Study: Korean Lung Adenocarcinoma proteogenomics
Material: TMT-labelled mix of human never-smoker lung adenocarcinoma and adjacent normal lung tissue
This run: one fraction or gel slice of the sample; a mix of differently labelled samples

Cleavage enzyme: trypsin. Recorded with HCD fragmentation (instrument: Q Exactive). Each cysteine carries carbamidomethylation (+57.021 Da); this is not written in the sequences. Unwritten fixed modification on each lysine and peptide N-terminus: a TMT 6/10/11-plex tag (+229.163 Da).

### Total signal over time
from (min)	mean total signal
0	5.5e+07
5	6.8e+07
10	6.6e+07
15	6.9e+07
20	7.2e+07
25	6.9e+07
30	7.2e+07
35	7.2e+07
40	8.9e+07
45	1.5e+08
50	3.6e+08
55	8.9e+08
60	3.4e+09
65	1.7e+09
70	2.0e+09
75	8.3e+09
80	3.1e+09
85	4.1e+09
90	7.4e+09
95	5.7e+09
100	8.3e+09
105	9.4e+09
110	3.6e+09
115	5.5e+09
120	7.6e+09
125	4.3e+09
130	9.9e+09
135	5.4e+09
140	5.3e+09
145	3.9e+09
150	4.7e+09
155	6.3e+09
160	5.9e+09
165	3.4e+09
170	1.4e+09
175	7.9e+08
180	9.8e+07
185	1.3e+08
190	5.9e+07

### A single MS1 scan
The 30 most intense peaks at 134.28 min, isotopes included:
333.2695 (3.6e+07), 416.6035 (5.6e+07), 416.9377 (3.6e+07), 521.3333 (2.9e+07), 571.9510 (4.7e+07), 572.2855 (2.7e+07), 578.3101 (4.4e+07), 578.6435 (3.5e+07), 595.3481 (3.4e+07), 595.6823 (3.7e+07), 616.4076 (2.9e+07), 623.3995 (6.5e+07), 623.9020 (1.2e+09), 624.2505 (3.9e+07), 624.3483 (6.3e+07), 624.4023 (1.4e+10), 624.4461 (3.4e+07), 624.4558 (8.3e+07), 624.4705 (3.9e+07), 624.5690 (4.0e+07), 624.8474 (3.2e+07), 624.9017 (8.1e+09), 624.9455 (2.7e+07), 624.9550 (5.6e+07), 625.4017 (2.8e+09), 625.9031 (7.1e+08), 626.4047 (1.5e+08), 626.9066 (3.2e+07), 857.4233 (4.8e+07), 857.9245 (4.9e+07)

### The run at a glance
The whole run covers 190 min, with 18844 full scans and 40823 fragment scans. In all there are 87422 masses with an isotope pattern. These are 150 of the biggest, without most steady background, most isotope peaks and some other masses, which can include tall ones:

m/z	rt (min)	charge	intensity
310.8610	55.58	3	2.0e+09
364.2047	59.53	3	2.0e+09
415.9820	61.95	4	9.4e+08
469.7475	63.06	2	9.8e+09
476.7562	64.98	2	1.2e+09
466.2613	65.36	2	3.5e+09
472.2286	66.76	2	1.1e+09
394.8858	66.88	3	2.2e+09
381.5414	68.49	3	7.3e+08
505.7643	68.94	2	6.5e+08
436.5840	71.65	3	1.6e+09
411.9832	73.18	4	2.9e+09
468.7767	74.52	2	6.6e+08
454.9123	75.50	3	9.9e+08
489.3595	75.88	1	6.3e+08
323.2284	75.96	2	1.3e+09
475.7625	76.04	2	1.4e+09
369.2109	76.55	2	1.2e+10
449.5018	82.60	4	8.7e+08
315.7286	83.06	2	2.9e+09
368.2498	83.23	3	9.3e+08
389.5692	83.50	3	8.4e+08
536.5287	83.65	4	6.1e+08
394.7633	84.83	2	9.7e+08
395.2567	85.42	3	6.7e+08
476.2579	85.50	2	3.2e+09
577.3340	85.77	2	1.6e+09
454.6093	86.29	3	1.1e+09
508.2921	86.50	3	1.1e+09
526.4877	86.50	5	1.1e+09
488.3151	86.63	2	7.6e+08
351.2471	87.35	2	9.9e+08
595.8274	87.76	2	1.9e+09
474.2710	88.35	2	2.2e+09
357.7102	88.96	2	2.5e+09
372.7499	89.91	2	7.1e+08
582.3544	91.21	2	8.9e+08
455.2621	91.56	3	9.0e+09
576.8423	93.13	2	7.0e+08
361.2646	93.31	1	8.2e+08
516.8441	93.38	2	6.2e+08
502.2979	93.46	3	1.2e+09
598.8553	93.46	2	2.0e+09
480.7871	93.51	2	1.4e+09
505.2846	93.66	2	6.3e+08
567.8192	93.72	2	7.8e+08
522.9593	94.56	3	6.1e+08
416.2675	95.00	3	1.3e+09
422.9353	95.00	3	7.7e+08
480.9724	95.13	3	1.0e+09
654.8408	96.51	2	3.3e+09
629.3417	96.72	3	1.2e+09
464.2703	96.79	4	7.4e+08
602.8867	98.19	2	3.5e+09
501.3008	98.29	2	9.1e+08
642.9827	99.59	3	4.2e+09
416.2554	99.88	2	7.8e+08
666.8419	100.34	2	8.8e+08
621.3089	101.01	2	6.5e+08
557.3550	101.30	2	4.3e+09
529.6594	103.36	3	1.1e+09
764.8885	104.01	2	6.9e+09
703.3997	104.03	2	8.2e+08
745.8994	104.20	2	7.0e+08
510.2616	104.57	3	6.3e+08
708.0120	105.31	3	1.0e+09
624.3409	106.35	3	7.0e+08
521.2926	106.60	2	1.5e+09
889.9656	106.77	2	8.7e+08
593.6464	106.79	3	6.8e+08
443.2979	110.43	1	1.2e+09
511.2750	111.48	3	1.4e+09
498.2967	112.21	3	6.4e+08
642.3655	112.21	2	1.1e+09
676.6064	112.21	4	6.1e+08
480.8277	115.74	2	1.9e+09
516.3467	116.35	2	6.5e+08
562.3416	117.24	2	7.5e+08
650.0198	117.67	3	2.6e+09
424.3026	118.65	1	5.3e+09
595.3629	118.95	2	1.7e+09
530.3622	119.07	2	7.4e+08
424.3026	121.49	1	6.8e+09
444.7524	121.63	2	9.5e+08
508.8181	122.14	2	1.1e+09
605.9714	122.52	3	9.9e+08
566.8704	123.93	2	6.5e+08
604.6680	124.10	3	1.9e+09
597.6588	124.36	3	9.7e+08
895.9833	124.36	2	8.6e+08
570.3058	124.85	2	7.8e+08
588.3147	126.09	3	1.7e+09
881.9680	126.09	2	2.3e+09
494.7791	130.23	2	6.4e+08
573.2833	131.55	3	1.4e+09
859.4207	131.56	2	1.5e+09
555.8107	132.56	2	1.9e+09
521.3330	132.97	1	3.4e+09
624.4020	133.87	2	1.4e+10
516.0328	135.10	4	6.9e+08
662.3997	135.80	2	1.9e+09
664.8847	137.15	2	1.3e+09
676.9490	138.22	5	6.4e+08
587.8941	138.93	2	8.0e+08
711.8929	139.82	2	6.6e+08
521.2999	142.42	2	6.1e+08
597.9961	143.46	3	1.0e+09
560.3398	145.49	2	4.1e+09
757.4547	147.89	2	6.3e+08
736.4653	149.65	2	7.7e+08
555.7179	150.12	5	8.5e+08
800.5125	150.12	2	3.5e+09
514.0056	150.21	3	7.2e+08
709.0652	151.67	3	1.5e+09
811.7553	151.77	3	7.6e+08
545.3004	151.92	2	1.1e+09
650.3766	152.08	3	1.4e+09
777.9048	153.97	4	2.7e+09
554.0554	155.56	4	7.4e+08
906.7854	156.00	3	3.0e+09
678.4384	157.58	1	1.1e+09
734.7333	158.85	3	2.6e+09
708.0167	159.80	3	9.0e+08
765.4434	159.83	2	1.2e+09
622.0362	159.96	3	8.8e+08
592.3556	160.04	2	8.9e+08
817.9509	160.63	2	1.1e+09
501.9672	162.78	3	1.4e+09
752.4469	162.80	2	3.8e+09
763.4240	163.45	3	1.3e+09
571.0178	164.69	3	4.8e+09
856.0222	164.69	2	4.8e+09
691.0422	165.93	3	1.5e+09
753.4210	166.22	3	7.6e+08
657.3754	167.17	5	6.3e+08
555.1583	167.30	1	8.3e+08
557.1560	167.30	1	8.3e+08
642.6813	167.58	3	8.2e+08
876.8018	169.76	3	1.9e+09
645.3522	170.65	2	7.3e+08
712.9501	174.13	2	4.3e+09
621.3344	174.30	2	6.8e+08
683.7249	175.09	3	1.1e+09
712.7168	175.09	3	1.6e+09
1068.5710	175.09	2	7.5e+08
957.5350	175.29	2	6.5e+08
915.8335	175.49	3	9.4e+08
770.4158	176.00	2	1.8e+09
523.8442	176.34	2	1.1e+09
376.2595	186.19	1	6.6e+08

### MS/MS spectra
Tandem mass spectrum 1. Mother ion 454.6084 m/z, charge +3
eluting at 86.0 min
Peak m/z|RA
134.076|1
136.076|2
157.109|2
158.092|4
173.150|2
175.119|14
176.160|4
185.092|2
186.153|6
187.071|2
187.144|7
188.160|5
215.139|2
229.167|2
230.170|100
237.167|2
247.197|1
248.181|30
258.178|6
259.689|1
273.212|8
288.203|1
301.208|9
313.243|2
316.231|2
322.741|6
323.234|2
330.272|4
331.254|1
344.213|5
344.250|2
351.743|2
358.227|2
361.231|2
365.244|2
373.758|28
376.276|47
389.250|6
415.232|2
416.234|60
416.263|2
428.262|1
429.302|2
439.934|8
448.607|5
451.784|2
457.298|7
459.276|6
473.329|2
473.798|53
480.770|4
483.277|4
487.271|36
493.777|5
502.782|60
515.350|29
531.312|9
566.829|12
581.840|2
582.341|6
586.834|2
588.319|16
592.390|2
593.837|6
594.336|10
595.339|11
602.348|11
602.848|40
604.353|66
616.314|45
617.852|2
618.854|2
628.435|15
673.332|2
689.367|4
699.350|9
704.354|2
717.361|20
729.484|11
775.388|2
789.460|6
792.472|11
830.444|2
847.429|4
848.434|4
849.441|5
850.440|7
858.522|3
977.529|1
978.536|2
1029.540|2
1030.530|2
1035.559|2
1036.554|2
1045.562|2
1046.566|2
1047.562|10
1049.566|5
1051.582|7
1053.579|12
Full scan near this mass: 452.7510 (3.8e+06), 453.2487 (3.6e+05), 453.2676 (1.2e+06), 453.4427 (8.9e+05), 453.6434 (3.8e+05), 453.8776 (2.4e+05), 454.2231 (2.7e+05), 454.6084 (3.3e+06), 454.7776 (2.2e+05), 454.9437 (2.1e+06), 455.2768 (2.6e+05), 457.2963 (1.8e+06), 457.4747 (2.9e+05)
Candidate peptides:
* ADAETLRK - near certain
Annotated peaks:
whole tag: 230.170
b(2): 416.234
y(6)^2: 473.798
y(1): 376.276
b(4): 616.314
b(3): 487.271
y(2)-NH3: 515.350
y(4)^2: 373.758
b(5): 717.361
a(4): 588.319
y(3)-NH3: 628.435
y(4)-NH3: 729.484
b(5)-H2O: 699.350
y(7)^2: 531.312
b(1): 301.208
a(1): 273.212
internal TL-CO: 187.144
a(3): 459.276
y(2)-NH3^2: 258.178
b(7)^2: 493.777
precursor-H2O^3: 448.607
a(5): 689.367
y(5)-NH3: 858.522
internal DA: 187.071
y(3)^2: 323.234
y(4)-NH3^2: 365.244
internal TL: 215.139
b(6): 830.444

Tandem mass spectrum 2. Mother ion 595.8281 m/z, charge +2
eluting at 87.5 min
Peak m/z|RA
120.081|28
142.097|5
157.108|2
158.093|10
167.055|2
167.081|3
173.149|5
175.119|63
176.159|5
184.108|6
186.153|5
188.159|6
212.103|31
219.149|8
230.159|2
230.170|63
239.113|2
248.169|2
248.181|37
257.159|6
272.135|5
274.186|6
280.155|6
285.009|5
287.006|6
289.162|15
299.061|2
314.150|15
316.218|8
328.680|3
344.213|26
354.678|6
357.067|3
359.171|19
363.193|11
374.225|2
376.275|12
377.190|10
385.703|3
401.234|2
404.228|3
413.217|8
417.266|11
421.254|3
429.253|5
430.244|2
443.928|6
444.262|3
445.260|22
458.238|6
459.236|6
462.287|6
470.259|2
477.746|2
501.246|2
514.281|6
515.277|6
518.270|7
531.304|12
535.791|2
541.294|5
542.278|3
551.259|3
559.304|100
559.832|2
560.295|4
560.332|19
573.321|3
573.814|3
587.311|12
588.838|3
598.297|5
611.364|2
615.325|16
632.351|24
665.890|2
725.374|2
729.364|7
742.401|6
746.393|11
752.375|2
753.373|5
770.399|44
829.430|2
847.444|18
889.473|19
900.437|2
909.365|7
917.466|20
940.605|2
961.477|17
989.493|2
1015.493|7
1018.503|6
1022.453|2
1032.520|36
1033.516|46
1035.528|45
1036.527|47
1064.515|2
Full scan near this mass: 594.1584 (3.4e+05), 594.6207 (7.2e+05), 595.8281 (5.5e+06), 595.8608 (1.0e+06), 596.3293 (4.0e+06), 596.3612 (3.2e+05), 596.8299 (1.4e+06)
Candidate peptides:
* NTNPNFVR - near certain
Annotated peaks:
b(3): 559.304
whole tag: 230.170
y(1): 175.119
b(5): 770.399
internal NP: 212.103
imm F: 120.081
b(1): 344.213
y(5): 632.351
b(2): 445.260
b(6): 917.466
internal PNF: 359.171
a(6): 889.473
y(7): 847.444
y(5)-NH3: 615.325
a(3): 531.304
precursor-NH3^2: 587.311
y(6): 746.393
a(2): 417.266
y(1)-NH3: 158.093
a(1): 316.218
y(4)-NH3: 518.270
y(6)-NH3: 729.364
y(2)-NH3: 257.159
internal NP-CO: 184.108
a(5): 742.401
y(2): 274.186
internal PNFV: 458.238
b(5)-NH3: 753.373
b(3)-H2O: 541.294
y(3): 421.254
y(3)-NH3: 404.228
b(3)-NH3: 542.278
b(6)-NH3: 900.437
y(1)-H2O: 157.108
y(7)-H2O: 829.430

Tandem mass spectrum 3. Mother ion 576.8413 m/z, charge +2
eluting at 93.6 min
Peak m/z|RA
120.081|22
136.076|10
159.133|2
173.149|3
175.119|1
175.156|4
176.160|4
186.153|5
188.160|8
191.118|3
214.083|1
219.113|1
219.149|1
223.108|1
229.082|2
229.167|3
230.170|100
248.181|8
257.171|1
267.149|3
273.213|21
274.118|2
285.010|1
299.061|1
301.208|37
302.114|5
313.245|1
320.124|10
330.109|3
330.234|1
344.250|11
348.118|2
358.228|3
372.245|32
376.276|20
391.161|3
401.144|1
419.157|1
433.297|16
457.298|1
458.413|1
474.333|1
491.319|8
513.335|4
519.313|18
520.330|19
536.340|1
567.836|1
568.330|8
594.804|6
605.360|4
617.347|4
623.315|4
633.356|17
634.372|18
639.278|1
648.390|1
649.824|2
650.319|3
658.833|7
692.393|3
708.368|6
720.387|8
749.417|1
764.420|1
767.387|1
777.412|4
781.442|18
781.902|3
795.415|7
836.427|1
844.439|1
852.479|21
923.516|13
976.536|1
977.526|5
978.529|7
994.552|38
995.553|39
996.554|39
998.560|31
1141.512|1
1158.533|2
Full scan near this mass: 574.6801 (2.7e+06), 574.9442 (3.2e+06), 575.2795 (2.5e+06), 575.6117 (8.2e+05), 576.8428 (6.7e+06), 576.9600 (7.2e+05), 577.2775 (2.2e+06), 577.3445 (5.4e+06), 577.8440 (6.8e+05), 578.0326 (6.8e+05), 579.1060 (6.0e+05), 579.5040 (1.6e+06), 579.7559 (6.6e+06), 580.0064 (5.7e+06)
Candidate peptides:
* AAFNSGK - near certain
Annotated peaks:
whole tag: 230.170
b(1): 301.208
b(2): 372.245
imm F: 120.081
a(1): 273.213
y(6): 852.479
y(1): 376.276
y(3): 520.330
y(4): 634.372
b(3): 519.313
y(5): 781.442
b(4): 633.356
y(2): 433.297
a(2): 344.250
a(3): 491.319
precursor-NH3^2: 568.330
b(5): 720.387
b(6): 777.412
y(4)-NH3: 617.347
a(4): 605.360
a(5): 692.393
internal AF-CO: 191.118
internal AF: 219.113
precursor-H2O^2: 567.836
y(5)-NH3: 764.420
a(6): 749.417

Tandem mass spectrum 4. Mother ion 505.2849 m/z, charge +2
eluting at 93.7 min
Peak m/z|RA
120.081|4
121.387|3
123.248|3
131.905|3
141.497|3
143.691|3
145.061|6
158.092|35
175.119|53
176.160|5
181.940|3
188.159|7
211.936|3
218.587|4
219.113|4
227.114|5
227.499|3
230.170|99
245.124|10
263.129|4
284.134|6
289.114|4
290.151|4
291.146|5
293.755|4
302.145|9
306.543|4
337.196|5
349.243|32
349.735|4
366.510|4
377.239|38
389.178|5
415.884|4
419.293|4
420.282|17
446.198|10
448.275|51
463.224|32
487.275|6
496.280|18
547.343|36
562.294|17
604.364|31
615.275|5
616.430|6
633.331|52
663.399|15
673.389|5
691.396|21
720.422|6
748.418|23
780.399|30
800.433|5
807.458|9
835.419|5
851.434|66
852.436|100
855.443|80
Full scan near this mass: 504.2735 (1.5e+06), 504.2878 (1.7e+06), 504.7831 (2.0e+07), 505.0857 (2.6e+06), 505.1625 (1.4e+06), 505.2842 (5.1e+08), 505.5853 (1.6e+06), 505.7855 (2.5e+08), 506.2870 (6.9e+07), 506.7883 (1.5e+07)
Candidate peptides:
* FAVGSGSR - near certain
Annotated peaks:
whole tag: 230.170
y(1): 175.119
y(7): 633.331
b(2): 448.275
b(1): 377.239
b(3): 547.343
y(1)-NH3: 158.092
a(1): 349.243
y(5): 463.224
b(4): 604.364
b(6): 748.418
b(5): 691.396
precursor-H2O^2: 496.280
y(6): 562.294
a(2): 420.282
a(5): 663.399
y(2)-NH3: 245.124
y(5)-NH3: 446.198
y(3)-NH3: 302.145
a(6): 720.422
internal GS: 145.061
b(5)-H2O: 673.389
y(4)-NH3: 389.178
imm F: 120.081
internal GSGS: 289.114

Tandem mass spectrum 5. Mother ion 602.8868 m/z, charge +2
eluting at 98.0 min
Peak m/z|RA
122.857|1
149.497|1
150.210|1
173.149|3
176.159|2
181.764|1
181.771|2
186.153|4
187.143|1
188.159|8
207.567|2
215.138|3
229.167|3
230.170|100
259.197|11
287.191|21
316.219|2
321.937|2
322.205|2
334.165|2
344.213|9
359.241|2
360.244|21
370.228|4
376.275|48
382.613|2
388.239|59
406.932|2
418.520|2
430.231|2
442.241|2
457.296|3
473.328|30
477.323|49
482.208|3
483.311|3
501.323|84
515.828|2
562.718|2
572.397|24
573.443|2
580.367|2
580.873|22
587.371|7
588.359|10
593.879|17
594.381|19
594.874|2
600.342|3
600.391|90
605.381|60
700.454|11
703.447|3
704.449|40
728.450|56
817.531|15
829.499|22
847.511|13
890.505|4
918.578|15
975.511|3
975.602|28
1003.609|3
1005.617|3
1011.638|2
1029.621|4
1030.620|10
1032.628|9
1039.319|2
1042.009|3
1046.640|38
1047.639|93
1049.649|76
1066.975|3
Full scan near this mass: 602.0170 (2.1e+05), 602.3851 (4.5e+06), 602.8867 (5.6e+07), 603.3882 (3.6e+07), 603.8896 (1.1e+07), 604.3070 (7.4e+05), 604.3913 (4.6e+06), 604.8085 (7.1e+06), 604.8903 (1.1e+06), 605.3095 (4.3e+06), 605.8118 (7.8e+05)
Candidate peptides:
* GTLVQTK - near certain
Annotated peaks:
whole tag: 230.170
b(4): 600.391
b(3): 501.323
y(3): 605.381
b(2): 388.239
b(5): 728.450
y(2): 477.323
y(1): 376.275
y(4): 704.449
a(3): 473.328
a(4): 572.397
b(6): 829.499
a(2): 360.244
b(1): 287.191
precursor-H2O^2 M+1: 594.381
precursor-H2O^2: 593.879
y(5): 817.531
y(6): 918.578
a(5): 700.454
a(1): 259.197
y(3)-NH3: 588.359
y(4)-NH3^2: 344.213
y(3)-H2O: 587.371
b(2)-H2O: 370.228
b(3)-H2O: 483.311
internal TL: 215.138
internal TL-CO: 187.143

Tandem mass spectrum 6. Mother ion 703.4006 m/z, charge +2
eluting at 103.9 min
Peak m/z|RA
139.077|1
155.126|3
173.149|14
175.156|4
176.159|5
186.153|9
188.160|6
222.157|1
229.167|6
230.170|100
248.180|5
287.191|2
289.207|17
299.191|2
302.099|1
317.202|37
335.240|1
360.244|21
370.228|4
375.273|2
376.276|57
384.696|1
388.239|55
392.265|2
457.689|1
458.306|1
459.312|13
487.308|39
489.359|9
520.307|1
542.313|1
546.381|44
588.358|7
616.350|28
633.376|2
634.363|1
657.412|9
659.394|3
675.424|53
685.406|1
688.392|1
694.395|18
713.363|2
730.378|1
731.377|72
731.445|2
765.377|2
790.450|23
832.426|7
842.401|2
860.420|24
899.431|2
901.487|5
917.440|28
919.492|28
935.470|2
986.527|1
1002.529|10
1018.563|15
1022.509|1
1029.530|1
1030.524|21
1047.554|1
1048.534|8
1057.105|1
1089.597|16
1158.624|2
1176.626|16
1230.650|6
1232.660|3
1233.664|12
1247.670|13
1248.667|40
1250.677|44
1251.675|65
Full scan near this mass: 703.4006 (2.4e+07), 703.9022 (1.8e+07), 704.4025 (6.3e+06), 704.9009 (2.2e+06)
Candidate peptides:
* SAVEDEGLK - near certain
Annotated peaks:
whole tag: 230.170
b(5): 731.377
y(1): 376.276
b(2): 388.239
y(4): 675.424
y(3): 546.381
b(3): 487.308
b(1): 317.202
b(7): 917.440
y(6): 919.492
b(4): 616.350
b(6): 860.420
y(5): 790.450
a(2): 360.244
b(8): 1030.524
precursor-H2O^2: 694.395
a(1): 289.207
y(8): 1089.597
y(7): 1018.563
a(3): 459.312
a(8): 1002.529
y(2): 489.359
y(4)-H2O: 657.412
a(4): 588.358
a(6): 832.426
y(6)-H2O: 901.487
b(2)-H2O: 370.228
b(6)-H2O: 842.401
b(5)-H2O: 713.363
b(7)-H2O: 899.431
internal DEG: 302.099

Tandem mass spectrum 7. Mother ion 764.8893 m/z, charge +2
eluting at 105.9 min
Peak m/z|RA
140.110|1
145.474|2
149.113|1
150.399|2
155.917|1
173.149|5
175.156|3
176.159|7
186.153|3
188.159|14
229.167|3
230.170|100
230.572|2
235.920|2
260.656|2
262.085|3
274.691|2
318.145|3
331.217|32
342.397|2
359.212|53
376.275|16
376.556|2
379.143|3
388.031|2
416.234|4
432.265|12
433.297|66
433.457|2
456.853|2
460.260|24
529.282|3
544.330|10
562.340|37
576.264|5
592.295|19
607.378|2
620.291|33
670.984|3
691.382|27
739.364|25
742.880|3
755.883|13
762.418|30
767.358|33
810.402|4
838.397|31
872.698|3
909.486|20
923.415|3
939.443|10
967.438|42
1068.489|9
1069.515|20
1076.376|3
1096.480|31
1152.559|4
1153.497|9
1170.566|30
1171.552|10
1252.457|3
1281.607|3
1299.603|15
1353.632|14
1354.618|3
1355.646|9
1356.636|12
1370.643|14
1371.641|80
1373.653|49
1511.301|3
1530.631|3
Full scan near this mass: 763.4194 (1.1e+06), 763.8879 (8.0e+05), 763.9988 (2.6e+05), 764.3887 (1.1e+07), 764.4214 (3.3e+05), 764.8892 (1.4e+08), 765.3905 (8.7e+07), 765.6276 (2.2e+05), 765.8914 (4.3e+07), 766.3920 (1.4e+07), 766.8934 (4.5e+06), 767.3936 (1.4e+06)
Candidate peptides:
* ETCFAEEGK - near certain
Annotated peaks:
whole tag: 230.170
y(2): 433.297
b(1): 359.212
b(6): 967.438
y(3): 562.340
b(3): 620.291
b(4): 767.358
a(1): 331.217
b(7): 1096.480
b(5): 838.397
y(8): 1170.566
y(5): 762.418
y(4): 691.382
a(4): 739.364
b(2): 460.260
y(6): 909.486
y(7): 1069.515
a(3): 592.295
y(1): 376.275
precursor-H2O^2: 755.883
a(2): 432.265
a(6): 939.443
y(3)-H2O: 544.330
b(8): 1153.497
a(7): 1068.489
y(8)-H2O: 1152.559
a(5): 810.402
internal CFA: 379.143
internal TC: 262.085

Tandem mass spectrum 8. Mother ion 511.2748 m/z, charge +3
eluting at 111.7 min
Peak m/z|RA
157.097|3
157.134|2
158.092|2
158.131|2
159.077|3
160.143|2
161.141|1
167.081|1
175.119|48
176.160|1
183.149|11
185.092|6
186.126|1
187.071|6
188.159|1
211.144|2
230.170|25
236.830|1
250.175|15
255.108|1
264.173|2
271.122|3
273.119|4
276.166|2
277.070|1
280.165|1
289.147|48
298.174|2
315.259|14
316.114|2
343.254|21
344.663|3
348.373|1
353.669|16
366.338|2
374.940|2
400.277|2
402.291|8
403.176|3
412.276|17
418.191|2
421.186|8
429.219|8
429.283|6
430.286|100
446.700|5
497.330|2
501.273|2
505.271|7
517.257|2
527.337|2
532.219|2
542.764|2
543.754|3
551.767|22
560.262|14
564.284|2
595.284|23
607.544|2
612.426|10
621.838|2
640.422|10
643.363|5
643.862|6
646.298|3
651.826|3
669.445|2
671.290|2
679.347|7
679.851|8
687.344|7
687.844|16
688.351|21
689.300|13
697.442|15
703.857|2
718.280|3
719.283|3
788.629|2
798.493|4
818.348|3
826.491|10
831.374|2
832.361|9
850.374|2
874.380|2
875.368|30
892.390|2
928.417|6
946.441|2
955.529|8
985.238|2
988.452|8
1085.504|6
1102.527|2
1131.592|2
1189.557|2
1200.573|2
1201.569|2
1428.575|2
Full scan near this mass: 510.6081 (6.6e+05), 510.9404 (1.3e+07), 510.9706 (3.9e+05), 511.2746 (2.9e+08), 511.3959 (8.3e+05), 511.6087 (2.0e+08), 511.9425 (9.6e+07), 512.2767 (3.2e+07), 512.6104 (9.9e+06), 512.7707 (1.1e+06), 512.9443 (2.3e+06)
Candidate peptides:
* LSPLGEEMRDR - near certain
Annotated peaks:
b(2): 430.286
y(1): 175.119
y(4)^2: 289.147
y(7)-NH3: 875.368
whole tag: 230.170
y(10)^2: 595.284
y(9)^2: 551.767
b(1): 343.254
b(2)-H2O: 412.276
y(5)^2: 353.669
b(5): 697.442
a(1): 315.259
y(4)-NH3: 560.262
y(5)-NH3: 689.300
internal PL-CO: 183.149
b(6): 826.491
a(4): 612.426
b(4): 640.422
b(10)^2 M+1: 679.851
y(8)-NH3: 988.452
y(3)-NH3: 429.219
a(2): 402.291
b(7): 955.529
b(10)^2: 679.347
precursor-H2O^3: 505.271
y(9)-NH3: 1085.504
internal GE: 187.071
internal SP: 185.092
y(7)^2: 446.700
y(2)-NH3: 273.119
a(6): 798.493
y(6)-NH3: 818.348
internal MRD: 403.176
y(5)-H2O^2: 344.663
internal SP-CO: 157.097
internal GE-CO: 159.077
internal PL: 211.144
y(7)-H2O: 874.380
internal EMRD: 532.219
y(9): 1102.527
y(1)-NH3: 158.092
internal GEE: 316.114
y(7): 892.390
y(10): 1189.557
b(9)^2: 621.838
internal SPL: 298.174
y(9)-H2O^2: 542.764
b(3): 527.337
a(5): 669.445
y(6)^2: 418.191
internal SPL-H2O: 280.165
internal SP-H2O: 167.081

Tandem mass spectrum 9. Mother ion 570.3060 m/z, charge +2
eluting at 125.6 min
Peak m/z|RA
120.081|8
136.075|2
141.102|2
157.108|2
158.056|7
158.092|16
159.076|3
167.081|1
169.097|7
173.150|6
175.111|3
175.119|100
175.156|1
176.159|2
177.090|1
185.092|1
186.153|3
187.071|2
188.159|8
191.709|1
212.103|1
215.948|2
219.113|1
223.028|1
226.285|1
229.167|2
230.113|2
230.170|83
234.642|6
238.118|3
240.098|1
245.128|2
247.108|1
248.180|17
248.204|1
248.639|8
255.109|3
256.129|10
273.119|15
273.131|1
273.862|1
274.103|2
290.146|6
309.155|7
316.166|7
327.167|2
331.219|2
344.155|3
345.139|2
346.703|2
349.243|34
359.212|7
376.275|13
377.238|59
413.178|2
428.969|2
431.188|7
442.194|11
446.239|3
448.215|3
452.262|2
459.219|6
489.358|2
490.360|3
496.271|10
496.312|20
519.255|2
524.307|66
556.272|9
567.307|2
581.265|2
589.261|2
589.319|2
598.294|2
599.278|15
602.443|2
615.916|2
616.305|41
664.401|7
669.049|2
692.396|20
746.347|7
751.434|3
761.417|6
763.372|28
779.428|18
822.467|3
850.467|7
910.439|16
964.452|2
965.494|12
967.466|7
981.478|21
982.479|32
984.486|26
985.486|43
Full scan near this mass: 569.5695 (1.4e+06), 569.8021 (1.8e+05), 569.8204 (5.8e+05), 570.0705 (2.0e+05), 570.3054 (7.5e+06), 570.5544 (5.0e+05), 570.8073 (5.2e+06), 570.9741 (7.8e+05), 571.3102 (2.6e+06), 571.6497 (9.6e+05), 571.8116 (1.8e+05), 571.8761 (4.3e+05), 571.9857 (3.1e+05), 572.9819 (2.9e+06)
Candidate peptides:
* FFPASADR - near certain
Annotated peaks:
y(1): 175.119
whole tag: 230.170
b(2): 524.307
b(1): 377.238
y(6): 616.305
a(1): 349.243
y(7): 763.372
a(2): 496.312
b(4): 692.396
b(5): 779.428
y(1)-NH3: 158.092
y(6)-NH3: 599.278
y(2)-NH3: 273.119
b(7): 965.494
internal PASAD: 442.194
internal PAS: 256.129
imm F: 120.081
a(4): 664.401
internal FPA: 316.166
internal PA: 169.097
b(6): 850.467
y(4)-NH3: 431.188
y(7)-NH3: 746.347
b(5)-H2O: 761.417
y(2): 290.146
y(4): 448.215
a(5): 751.434
internal AS: 159.076
internal PAS-H2O: 238.118
y(3)-NH3: 344.155
a(6): 822.467
y(1)-H2O: 157.108
internal PA-CO: 141.102
y(5): 519.255
internal FP: 245.128
internal SAD: 274.103
y(6)-H2O: 598.294
internal AD: 187.071
internal ASA: 230.113
internal PASA: 327.167
internal ASAD: 345.139
internal ASA-H2O: 212.103

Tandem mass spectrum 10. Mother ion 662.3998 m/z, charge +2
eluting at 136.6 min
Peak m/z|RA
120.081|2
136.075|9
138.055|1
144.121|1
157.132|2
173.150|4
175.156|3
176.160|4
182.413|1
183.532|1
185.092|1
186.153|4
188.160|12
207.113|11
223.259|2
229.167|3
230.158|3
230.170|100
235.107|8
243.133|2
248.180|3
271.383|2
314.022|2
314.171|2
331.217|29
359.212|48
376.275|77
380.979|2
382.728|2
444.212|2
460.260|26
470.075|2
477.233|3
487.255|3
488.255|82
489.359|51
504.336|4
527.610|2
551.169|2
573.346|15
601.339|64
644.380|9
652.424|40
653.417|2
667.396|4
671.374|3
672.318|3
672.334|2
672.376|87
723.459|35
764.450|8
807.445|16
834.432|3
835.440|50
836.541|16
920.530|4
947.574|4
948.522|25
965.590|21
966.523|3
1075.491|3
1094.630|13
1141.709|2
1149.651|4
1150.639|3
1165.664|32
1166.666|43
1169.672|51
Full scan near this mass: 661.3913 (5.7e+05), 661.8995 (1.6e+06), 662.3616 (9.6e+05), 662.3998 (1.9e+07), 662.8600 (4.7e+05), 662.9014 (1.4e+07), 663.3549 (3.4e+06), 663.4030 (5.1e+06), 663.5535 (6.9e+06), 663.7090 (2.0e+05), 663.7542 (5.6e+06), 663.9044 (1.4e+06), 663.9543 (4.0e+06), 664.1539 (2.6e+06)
Candidate peptides:
* EELAYLK - near certain
Annotated peaks:
whole tag: 230.170
b(4): 672.376
b(2): 488.255
y(1): 376.275
b(3): 601.339
y(2): 489.359
b(5): 835.440
b(1): 359.212
y(3): 652.424
y(4): 723.459
a(1): 331.217
a(2): 460.260
b(6): 948.522
y(6): 965.590
a(5): 807.445
y(5): 836.541
a(3): 573.346
internal AY-CO: 207.113
imm Y: 136.075
a(4): 644.380
internal AY: 235.107
a(6): 920.530
y(6)-H2O: 947.574
internal ELAY: 477.233
internal ELA: 314.171
internal EL: 243.133

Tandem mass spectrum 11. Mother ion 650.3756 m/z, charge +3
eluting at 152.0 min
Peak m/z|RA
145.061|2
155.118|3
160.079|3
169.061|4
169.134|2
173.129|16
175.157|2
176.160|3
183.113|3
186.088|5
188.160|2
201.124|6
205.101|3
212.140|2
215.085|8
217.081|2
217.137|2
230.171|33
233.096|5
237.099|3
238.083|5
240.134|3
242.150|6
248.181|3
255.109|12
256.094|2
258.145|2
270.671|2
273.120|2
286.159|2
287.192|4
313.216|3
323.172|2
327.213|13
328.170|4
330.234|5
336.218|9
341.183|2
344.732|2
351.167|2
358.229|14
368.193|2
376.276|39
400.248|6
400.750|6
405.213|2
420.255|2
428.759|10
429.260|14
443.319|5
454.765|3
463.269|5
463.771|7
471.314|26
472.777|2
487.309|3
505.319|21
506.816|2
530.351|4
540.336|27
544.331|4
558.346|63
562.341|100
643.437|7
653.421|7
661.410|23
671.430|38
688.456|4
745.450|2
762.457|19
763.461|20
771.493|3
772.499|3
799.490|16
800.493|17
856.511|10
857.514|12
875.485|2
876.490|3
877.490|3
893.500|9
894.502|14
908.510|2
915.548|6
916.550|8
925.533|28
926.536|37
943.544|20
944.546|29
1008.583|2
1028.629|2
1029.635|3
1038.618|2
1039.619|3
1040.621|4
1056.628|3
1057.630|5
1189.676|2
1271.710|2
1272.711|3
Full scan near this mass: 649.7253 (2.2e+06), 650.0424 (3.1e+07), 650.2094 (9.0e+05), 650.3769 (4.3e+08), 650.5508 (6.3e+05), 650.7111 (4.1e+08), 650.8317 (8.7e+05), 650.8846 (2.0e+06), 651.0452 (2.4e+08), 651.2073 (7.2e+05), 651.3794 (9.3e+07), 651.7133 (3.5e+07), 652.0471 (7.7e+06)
Candidate peptides:
* GALSLQGSIMTVGEK - near certain
Annotated peaks:
y(3): 562.341
b(4): 558.346
y(1): 376.276
b(5): 671.430
whole tag: 230.171
b(8)-H2O: 925.533
b(4)-H2O: 540.336
b(3): 471.314
y(4): 661.410
y(2): 505.319
b(8): 943.544
y(5): 762.457
internal LS-CO: 173.129
b(6): 799.490
b(2): 358.229
internal QGS-H2O: 255.109
b(7): 856.511
y(6): 893.500
internal MT-H2O: 215.085
a(5): 643.437
b(5)-H2O: 653.421
internal LS: 201.124
internal LQ: 242.150
a(8): 915.548
internal MT: 233.096
internal QG: 186.088
a(3): 443.319
a(2): 330.234
a(4): 530.351
y(3)-H2O: 544.331
b(1): 287.192
b(9): 1056.628
internal GSI-H2O: 240.134
a(6): 771.493
y(2)-H2O: 487.309
internal MT-CO: 205.101
internal LS-H2O: 183.113
internal GSI: 258.145
b(9)-H2O: 1038.618
internal QGS: 273.120
y(6)-H2O: 875.485
internal GS: 145.061
a(9): 1028.629

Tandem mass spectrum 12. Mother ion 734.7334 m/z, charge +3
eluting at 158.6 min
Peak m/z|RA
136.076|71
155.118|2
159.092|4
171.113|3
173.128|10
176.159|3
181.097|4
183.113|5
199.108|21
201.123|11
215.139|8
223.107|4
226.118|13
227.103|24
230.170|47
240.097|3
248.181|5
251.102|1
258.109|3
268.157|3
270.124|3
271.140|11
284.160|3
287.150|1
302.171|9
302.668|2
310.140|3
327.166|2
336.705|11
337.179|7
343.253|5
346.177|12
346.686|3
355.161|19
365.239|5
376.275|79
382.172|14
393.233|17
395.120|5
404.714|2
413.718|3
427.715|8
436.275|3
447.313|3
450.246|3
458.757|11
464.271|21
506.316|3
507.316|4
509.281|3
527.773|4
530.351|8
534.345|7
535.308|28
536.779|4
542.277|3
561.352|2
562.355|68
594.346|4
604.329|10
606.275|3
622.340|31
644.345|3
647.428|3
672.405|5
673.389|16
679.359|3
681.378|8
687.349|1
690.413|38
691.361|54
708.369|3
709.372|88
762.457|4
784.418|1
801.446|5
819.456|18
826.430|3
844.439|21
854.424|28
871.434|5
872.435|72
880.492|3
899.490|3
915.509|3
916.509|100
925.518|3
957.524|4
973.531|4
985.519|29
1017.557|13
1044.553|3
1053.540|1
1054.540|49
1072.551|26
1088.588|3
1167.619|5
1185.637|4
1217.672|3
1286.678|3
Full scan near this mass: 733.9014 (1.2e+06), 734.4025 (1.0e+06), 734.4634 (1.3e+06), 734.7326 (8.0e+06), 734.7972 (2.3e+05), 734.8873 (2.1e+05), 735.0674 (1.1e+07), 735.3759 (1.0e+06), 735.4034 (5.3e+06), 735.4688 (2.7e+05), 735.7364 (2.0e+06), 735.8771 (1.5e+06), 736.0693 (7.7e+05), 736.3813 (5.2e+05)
Candidate peptides:
* YAASSYLSLTPEQWK - near certain
Annotated peaks:
y(5): 916.509
b(5): 709.372
y(1): 376.275
b(6): 872.435
imm Y: 136.076
y(2): 562.355
b(5)-H2O: 691.361
b(8)-H2O: 1054.540
whole tag: 230.170
y(3): 690.413
b(4): 622.340
b(7): 985.519
b(6)-H2O: 854.424
b(3): 535.308
b(8): 1072.551
internal PE: 227.103
b(2): 464.271
internal TP: 199.108
a(6): 844.439
internal PEQ: 355.161
y(4): 819.456
b(1): 393.233
y(3)-NH3: 673.389
y(6): 1017.557
y(5)^2: 458.757
internal LS: 201.123
b(4)-H2O: 604.329
internal LS-CO: 173.128
internal SLT: 302.171
a(5): 681.378
internal LT: 215.139
internal LS-H2O: 183.113
b(9)-H2O: 1167.619
a(1): 365.239
y(4)-H2O: 801.446
y(3)-H2O: 672.405
imm W: 159.092
a(7): 957.524
a(4): 594.346
a(3): 507.316
b(9): 1185.637
internal SY-CO: 223.107
internal TP-H2O: 181.097
y(8): 1217.672
internal TP-CO: 171.113
internal EQ: 258.109
a(2): 436.275
y(5)-NH3: 899.490
internal SLT-H2O: 284.160
y(5)-NH3^2: 450.246
y(6)^2: 509.281
a(8): 1044.553
internal EQ-H2O: 240.097
b(10): 1286.678
internal SY: 251.102

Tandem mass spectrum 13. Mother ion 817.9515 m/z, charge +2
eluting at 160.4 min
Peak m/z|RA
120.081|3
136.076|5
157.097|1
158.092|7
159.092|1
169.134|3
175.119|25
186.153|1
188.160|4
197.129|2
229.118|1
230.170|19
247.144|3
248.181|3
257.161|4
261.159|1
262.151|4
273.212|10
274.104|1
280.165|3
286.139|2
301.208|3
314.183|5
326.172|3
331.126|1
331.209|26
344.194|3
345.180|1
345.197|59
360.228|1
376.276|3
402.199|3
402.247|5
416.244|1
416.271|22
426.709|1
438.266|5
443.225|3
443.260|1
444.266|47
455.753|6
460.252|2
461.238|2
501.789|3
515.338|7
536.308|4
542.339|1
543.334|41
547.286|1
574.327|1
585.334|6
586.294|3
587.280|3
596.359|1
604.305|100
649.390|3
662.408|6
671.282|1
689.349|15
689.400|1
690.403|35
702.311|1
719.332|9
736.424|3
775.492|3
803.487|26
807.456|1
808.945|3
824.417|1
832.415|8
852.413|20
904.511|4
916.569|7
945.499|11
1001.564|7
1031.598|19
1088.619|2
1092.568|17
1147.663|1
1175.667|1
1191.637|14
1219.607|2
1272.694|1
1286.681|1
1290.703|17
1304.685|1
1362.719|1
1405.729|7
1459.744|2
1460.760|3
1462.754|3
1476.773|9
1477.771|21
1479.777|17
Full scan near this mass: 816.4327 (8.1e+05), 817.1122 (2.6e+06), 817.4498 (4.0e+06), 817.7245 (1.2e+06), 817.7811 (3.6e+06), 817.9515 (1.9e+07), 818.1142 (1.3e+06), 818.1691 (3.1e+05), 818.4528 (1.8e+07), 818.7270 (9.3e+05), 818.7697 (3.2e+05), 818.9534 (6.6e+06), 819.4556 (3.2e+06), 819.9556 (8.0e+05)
Candidate peptides:
* DVVFLLDGSEGVR - near certain
Annotated peaks:
y(6): 604.305
b(1): 345.197
b(2): 444.266
b(3): 543.334
b(4): 690.403
b(5): 803.487
y(3): 331.209
y(1): 175.119
a(2): 416.271
whole tag: 230.170
b(7): 1031.598
y(12): 1290.703
y(10): 1092.568
y(11): 1191.637
y(9): 945.499
y(7): 719.332
y(8): 832.415
a(3): 515.338
y(1)-NH3: 158.092
b(6): 916.569
a(4): 662.408
y(3)-NH3: 314.183
y(2)-NH3: 257.161
precursor-H2O^2: 808.945
imm F: 120.081
a(5): 775.492
y(6)-H2O: 586.294
y(4)-NH3: 443.225
internal VF: 247.144
y(6)-NH3: 587.280
b(8): 1088.619
y(4): 460.252
internal LDG: 286.139
internal FL: 261.159
internal GSE: 274.104
internal VFL: 360.228
y(5): 547.286
b(10)-H2O: 1286.681
b(10): 1304.685
y(7)-NH3: 702.311
internal LD: 229.118
y(12)-H2O: 1272.694
internal GV: 157.097
internal GSEG: 331.126
Probably mixed in: ACLDYPVTSVLPPASLCK (3+, m/z 817.11): y(1) 376.276, b(2) 461.238, y(2) 536.308, b(3) 574.327, y(3) 649.390, b(4) 689.349, y(4) 736.424, y(5) 807.456, b(5) 852.413, y(6) 904.511, y(7) 1001.564

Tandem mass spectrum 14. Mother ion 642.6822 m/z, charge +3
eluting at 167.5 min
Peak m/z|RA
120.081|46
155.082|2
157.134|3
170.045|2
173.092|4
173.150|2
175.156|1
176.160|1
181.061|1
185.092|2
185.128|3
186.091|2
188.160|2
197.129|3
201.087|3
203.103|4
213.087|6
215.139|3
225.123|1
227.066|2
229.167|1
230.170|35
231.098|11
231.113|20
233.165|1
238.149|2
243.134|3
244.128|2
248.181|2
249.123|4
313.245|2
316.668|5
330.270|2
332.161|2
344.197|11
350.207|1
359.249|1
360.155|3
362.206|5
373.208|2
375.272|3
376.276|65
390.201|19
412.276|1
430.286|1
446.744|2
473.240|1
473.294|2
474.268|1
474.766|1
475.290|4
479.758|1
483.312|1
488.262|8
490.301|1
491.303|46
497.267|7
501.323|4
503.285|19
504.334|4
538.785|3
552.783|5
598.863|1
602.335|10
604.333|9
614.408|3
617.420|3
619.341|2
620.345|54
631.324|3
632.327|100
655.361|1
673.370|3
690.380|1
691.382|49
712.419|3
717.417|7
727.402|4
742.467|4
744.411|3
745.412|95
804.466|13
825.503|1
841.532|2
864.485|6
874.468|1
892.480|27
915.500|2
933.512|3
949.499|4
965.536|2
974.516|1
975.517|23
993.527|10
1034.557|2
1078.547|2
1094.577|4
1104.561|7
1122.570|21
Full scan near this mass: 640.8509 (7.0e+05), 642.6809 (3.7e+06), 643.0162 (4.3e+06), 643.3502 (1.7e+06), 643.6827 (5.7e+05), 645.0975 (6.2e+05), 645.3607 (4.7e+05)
Candidate peptides:
* CLELFTELAEDK - near certain
Annotated peaks:
b(3): 632.327
b(4): 745.412
y(1): 376.276
y(3): 620.345
y(4): 691.382
y(2): 491.303
imm F: 120.081
whole tag: 230.170
b(5): 892.480
b(6)-H2O: 975.517
b(7): 1122.570
internal FT-H2O: 231.113
b(1): 390.201
b(2): 503.285
y(5): 804.466
internal TE: 231.098
b(6): 993.527
y(3)-H2O: 602.335
a(3): 604.333
a(4): 717.417
b(7)-H2O: 1104.561
a(5): 864.485
internal TE-H2O: 213.087
a(1): 362.206
a(2): 475.290
internal FT: 249.123
internal TE-CO: 203.103
internal AE-CO: 173.092
a(7): 1094.577
b(4)-H2O: 727.402
internal LE-CO: 215.139
y(6): 933.512
internal LA: 185.128
y(4)-H2O: 673.370
internal AE: 201.087
internal LA-CO: 157.134
internal LE: 243.134
a(6): 965.536
y(2)-H2O: 473.294
y(6)-H2O: 915.500
y(7): 1034.557
y(1)-NH3: 359.249
internal LE-H2O: 225.123
b(5)-H2O: 874.468

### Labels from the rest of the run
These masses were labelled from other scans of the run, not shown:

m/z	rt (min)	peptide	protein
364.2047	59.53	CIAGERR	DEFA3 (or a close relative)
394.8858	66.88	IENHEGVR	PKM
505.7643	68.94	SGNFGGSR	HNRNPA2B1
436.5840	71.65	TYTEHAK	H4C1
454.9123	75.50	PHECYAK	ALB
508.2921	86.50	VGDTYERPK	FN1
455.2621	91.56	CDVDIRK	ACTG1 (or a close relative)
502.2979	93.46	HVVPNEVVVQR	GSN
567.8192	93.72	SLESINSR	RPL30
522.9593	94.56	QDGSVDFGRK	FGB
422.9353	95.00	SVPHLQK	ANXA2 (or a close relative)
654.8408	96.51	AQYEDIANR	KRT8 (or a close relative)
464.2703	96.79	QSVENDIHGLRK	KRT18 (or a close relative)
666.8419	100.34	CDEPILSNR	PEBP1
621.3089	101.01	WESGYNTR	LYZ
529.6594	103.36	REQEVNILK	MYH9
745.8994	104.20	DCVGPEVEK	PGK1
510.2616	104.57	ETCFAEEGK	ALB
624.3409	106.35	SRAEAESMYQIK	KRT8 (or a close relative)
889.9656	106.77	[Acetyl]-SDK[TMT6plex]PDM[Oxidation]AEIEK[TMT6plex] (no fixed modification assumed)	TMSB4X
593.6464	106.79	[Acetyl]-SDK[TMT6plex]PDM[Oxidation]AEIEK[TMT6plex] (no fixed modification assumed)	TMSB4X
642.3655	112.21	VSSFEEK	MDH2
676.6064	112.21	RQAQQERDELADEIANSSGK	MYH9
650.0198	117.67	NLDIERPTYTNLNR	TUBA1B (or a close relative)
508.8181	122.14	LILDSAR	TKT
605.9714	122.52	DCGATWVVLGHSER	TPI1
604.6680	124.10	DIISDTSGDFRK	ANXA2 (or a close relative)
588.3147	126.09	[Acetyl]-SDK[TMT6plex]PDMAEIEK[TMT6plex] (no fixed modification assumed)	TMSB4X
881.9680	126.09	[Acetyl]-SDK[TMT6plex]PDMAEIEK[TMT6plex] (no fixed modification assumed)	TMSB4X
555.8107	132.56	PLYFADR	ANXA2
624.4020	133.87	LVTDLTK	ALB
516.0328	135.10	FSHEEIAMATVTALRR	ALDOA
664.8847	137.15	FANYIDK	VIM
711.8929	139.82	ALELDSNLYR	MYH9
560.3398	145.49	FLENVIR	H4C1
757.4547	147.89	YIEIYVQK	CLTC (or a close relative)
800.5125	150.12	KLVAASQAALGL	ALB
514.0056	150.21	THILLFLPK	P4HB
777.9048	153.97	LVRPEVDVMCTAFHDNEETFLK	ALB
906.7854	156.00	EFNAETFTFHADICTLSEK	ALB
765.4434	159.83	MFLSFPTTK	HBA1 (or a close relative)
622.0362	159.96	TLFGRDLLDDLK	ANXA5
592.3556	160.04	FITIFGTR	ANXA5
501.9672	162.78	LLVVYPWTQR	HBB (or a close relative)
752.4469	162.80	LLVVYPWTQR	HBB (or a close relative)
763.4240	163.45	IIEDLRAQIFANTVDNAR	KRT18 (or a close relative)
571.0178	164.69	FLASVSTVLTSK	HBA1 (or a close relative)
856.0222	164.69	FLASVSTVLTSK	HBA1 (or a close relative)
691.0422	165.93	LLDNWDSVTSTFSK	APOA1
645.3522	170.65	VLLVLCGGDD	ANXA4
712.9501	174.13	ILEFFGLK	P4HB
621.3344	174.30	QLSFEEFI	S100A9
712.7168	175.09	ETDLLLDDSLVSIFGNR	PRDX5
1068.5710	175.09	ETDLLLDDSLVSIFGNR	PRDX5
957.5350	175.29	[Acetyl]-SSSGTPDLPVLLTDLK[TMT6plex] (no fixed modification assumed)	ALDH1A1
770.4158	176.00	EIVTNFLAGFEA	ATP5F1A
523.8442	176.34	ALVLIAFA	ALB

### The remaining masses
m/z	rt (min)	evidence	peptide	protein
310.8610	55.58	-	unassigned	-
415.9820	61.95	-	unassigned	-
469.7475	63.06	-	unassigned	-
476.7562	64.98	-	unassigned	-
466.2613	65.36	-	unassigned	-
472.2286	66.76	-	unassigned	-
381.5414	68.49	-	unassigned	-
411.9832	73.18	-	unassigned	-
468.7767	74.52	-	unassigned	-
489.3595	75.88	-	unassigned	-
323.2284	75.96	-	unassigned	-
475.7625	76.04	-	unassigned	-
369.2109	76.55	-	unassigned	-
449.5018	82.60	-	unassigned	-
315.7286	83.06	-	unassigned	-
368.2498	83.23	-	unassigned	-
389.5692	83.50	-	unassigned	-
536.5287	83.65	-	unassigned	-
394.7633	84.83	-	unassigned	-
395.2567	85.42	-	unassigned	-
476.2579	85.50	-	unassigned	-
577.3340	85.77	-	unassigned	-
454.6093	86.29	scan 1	ADAETLRK	ANXA5
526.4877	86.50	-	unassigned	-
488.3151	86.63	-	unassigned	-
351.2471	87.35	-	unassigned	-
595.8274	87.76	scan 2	NTNPNFVR	MYH9 (or a close relative)
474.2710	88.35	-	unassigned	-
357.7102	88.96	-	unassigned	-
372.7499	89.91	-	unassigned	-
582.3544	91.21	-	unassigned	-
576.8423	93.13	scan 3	AAFNSGK	GAPDH
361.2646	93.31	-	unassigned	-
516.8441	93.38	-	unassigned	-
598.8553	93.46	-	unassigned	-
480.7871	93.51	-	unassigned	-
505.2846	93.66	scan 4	FAVGSGSR	ARPC1B
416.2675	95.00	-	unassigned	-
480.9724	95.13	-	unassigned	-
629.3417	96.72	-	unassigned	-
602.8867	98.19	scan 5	GTLVQTK	H1-5 (or a close relative)
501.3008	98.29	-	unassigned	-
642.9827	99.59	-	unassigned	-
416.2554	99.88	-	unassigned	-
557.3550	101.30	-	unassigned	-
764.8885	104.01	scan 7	ETCFAEEGK	ALB
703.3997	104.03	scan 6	SAVEDEGLK	HSPA1A
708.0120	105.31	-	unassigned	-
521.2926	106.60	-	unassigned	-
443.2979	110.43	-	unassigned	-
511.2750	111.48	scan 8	LSPLGEEMRDR	APOA1
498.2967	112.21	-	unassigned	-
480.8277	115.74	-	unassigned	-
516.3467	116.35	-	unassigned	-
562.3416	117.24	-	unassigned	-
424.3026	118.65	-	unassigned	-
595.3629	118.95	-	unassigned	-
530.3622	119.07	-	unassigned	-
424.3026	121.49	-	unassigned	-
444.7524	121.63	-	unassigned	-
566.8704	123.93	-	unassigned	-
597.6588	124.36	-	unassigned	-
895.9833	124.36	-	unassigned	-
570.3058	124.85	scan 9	FFPASADR	P4HB
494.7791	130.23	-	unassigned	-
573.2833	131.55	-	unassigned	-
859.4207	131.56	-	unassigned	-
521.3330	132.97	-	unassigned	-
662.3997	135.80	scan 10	EELAYLK	KRT19 (or a close relative)
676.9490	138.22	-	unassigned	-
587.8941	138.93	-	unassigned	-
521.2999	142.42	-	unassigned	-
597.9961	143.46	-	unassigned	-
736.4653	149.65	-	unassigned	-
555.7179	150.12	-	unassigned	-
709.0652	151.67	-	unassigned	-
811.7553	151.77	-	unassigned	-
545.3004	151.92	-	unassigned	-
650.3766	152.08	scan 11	GALSLQGSIMTVGEK	SFTPA1 (or a close relative)
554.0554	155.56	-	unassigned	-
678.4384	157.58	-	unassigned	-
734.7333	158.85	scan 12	YAASSYLSLTPEQWK	Immunoglobulin lambda-1 light chain (P0DOX8) (or a close relative)
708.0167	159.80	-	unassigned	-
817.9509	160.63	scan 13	DVVFLLDGSEGVR	COL6A3
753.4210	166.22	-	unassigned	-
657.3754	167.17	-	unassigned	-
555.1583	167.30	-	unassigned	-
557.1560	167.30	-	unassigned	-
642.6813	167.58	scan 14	CLELFTELAEDK	HSP90AA1
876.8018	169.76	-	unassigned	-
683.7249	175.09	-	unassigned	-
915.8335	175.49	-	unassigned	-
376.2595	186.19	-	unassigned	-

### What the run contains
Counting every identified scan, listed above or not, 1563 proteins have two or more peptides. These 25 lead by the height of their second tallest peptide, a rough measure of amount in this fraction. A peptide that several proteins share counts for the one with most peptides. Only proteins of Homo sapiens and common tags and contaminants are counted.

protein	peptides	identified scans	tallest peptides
Albumin (ALB, P02768)	64	150	1.4e+10 6.9e+09 3.5e+09
Annexin A2 (ANXA2, P07355)	18	33	1.9e+09 1.9e+09 7.7e+08
Histone H4 (H4C1, P62805)	11	15	4.1e+09 1.6e+09 2.8e+08
Apolipoprotein A-I (APOA1, P02647)	8	28	1.5e+09 1.4e+09 1.4e+07
Hemoglobin subunit alpha (HBA1, P69905)	11	43	4.8e+09 1.2e+09 5.2e+07
Myosin-9 (MYH9, P35579)	36	58	1.9e+09 1.1e+09 6.6e+08
Annexin A5 (ANXA5, P08758)	8	17	1.4e+09 1.1e+09 8.9e+08
Vimentin (VIM, P08670)	22	38	1.3e+09 8.2e+08 6.8e+07
Protein disulfide-isomerase (P4HB, P07237)	9	19	4.3e+09 7.8e+08 7.2e+08
Keratin, type I cytoskeletal 18 (KRT18, P05783)	16	19	1.3e+09 7.4e+08 1.7e+08
Keratin, type II cytoskeletal 8 (KRT8, P05787)	21	46	3.3e+09 7.0e+08 5.8e+08
Glyceraldehyde-3-phosphate dehydrogenase (GAPDH, P04406)	21	44	7.0e+08 6.5e+08 3.6e+08
Hemoglobin subunit beta (HBB, P68871)	15	37	3.8e+09 5.8e+08 5.0e+08
Mucin-5AC (MUC5AC, P98088)	27	33	1.2e+09 4.4e+08 5.5e+07
Filamin-A (FLNA, P21333)	30	50	5.1e+08 4.3e+08 4.0e+08
Phosphatidylethanolamine-binding protein 1 (PEBP1, P30086)	3	7	8.8e+08 4.0e+08 2.4e+07
Keratin, type I cytoskeletal 19 (KRT19, P08727)	20	40	1.9e+09 3.8e+08 1.3e+08
Ubiquitin-like modifier-activating enzyme 1 (UBA1, P22314)	13	16	5.2e+08 3.2e+08 1.7e+07
Phosphoglycerate kinase 1 (PGK1, P00558)	11	17	7.0e+08 2.9e+08 1.7e+08
Heterogeneous nuclear ribonucleoprotein D0 (HNRNPD, Q14103)	4	7	4.7e+08 2.9e+08 7.8e+06
Aconitate hydratase, mitochondrial (ACO2, Q99798)	8	10	2.7e+08 2.6e+08 2.5e+08
Collagen alpha-3(VI) chain (COL6A3, P12111)	29	40	1.1e+09 2.5e+08 1.7e+08
Pyruvate kinase PKM (PKM, P14618)	11	20	2.2e+09 2.5e+08 1.7e+08
Myosin-11 (MYH11, P35749)	15	17	2.7e+08 2.5e+08 2.5e+07
Clathrin heavy chain 1 (CLTC, Q00610)	15	21	6.3e+08 2.3e+08 1.3e+08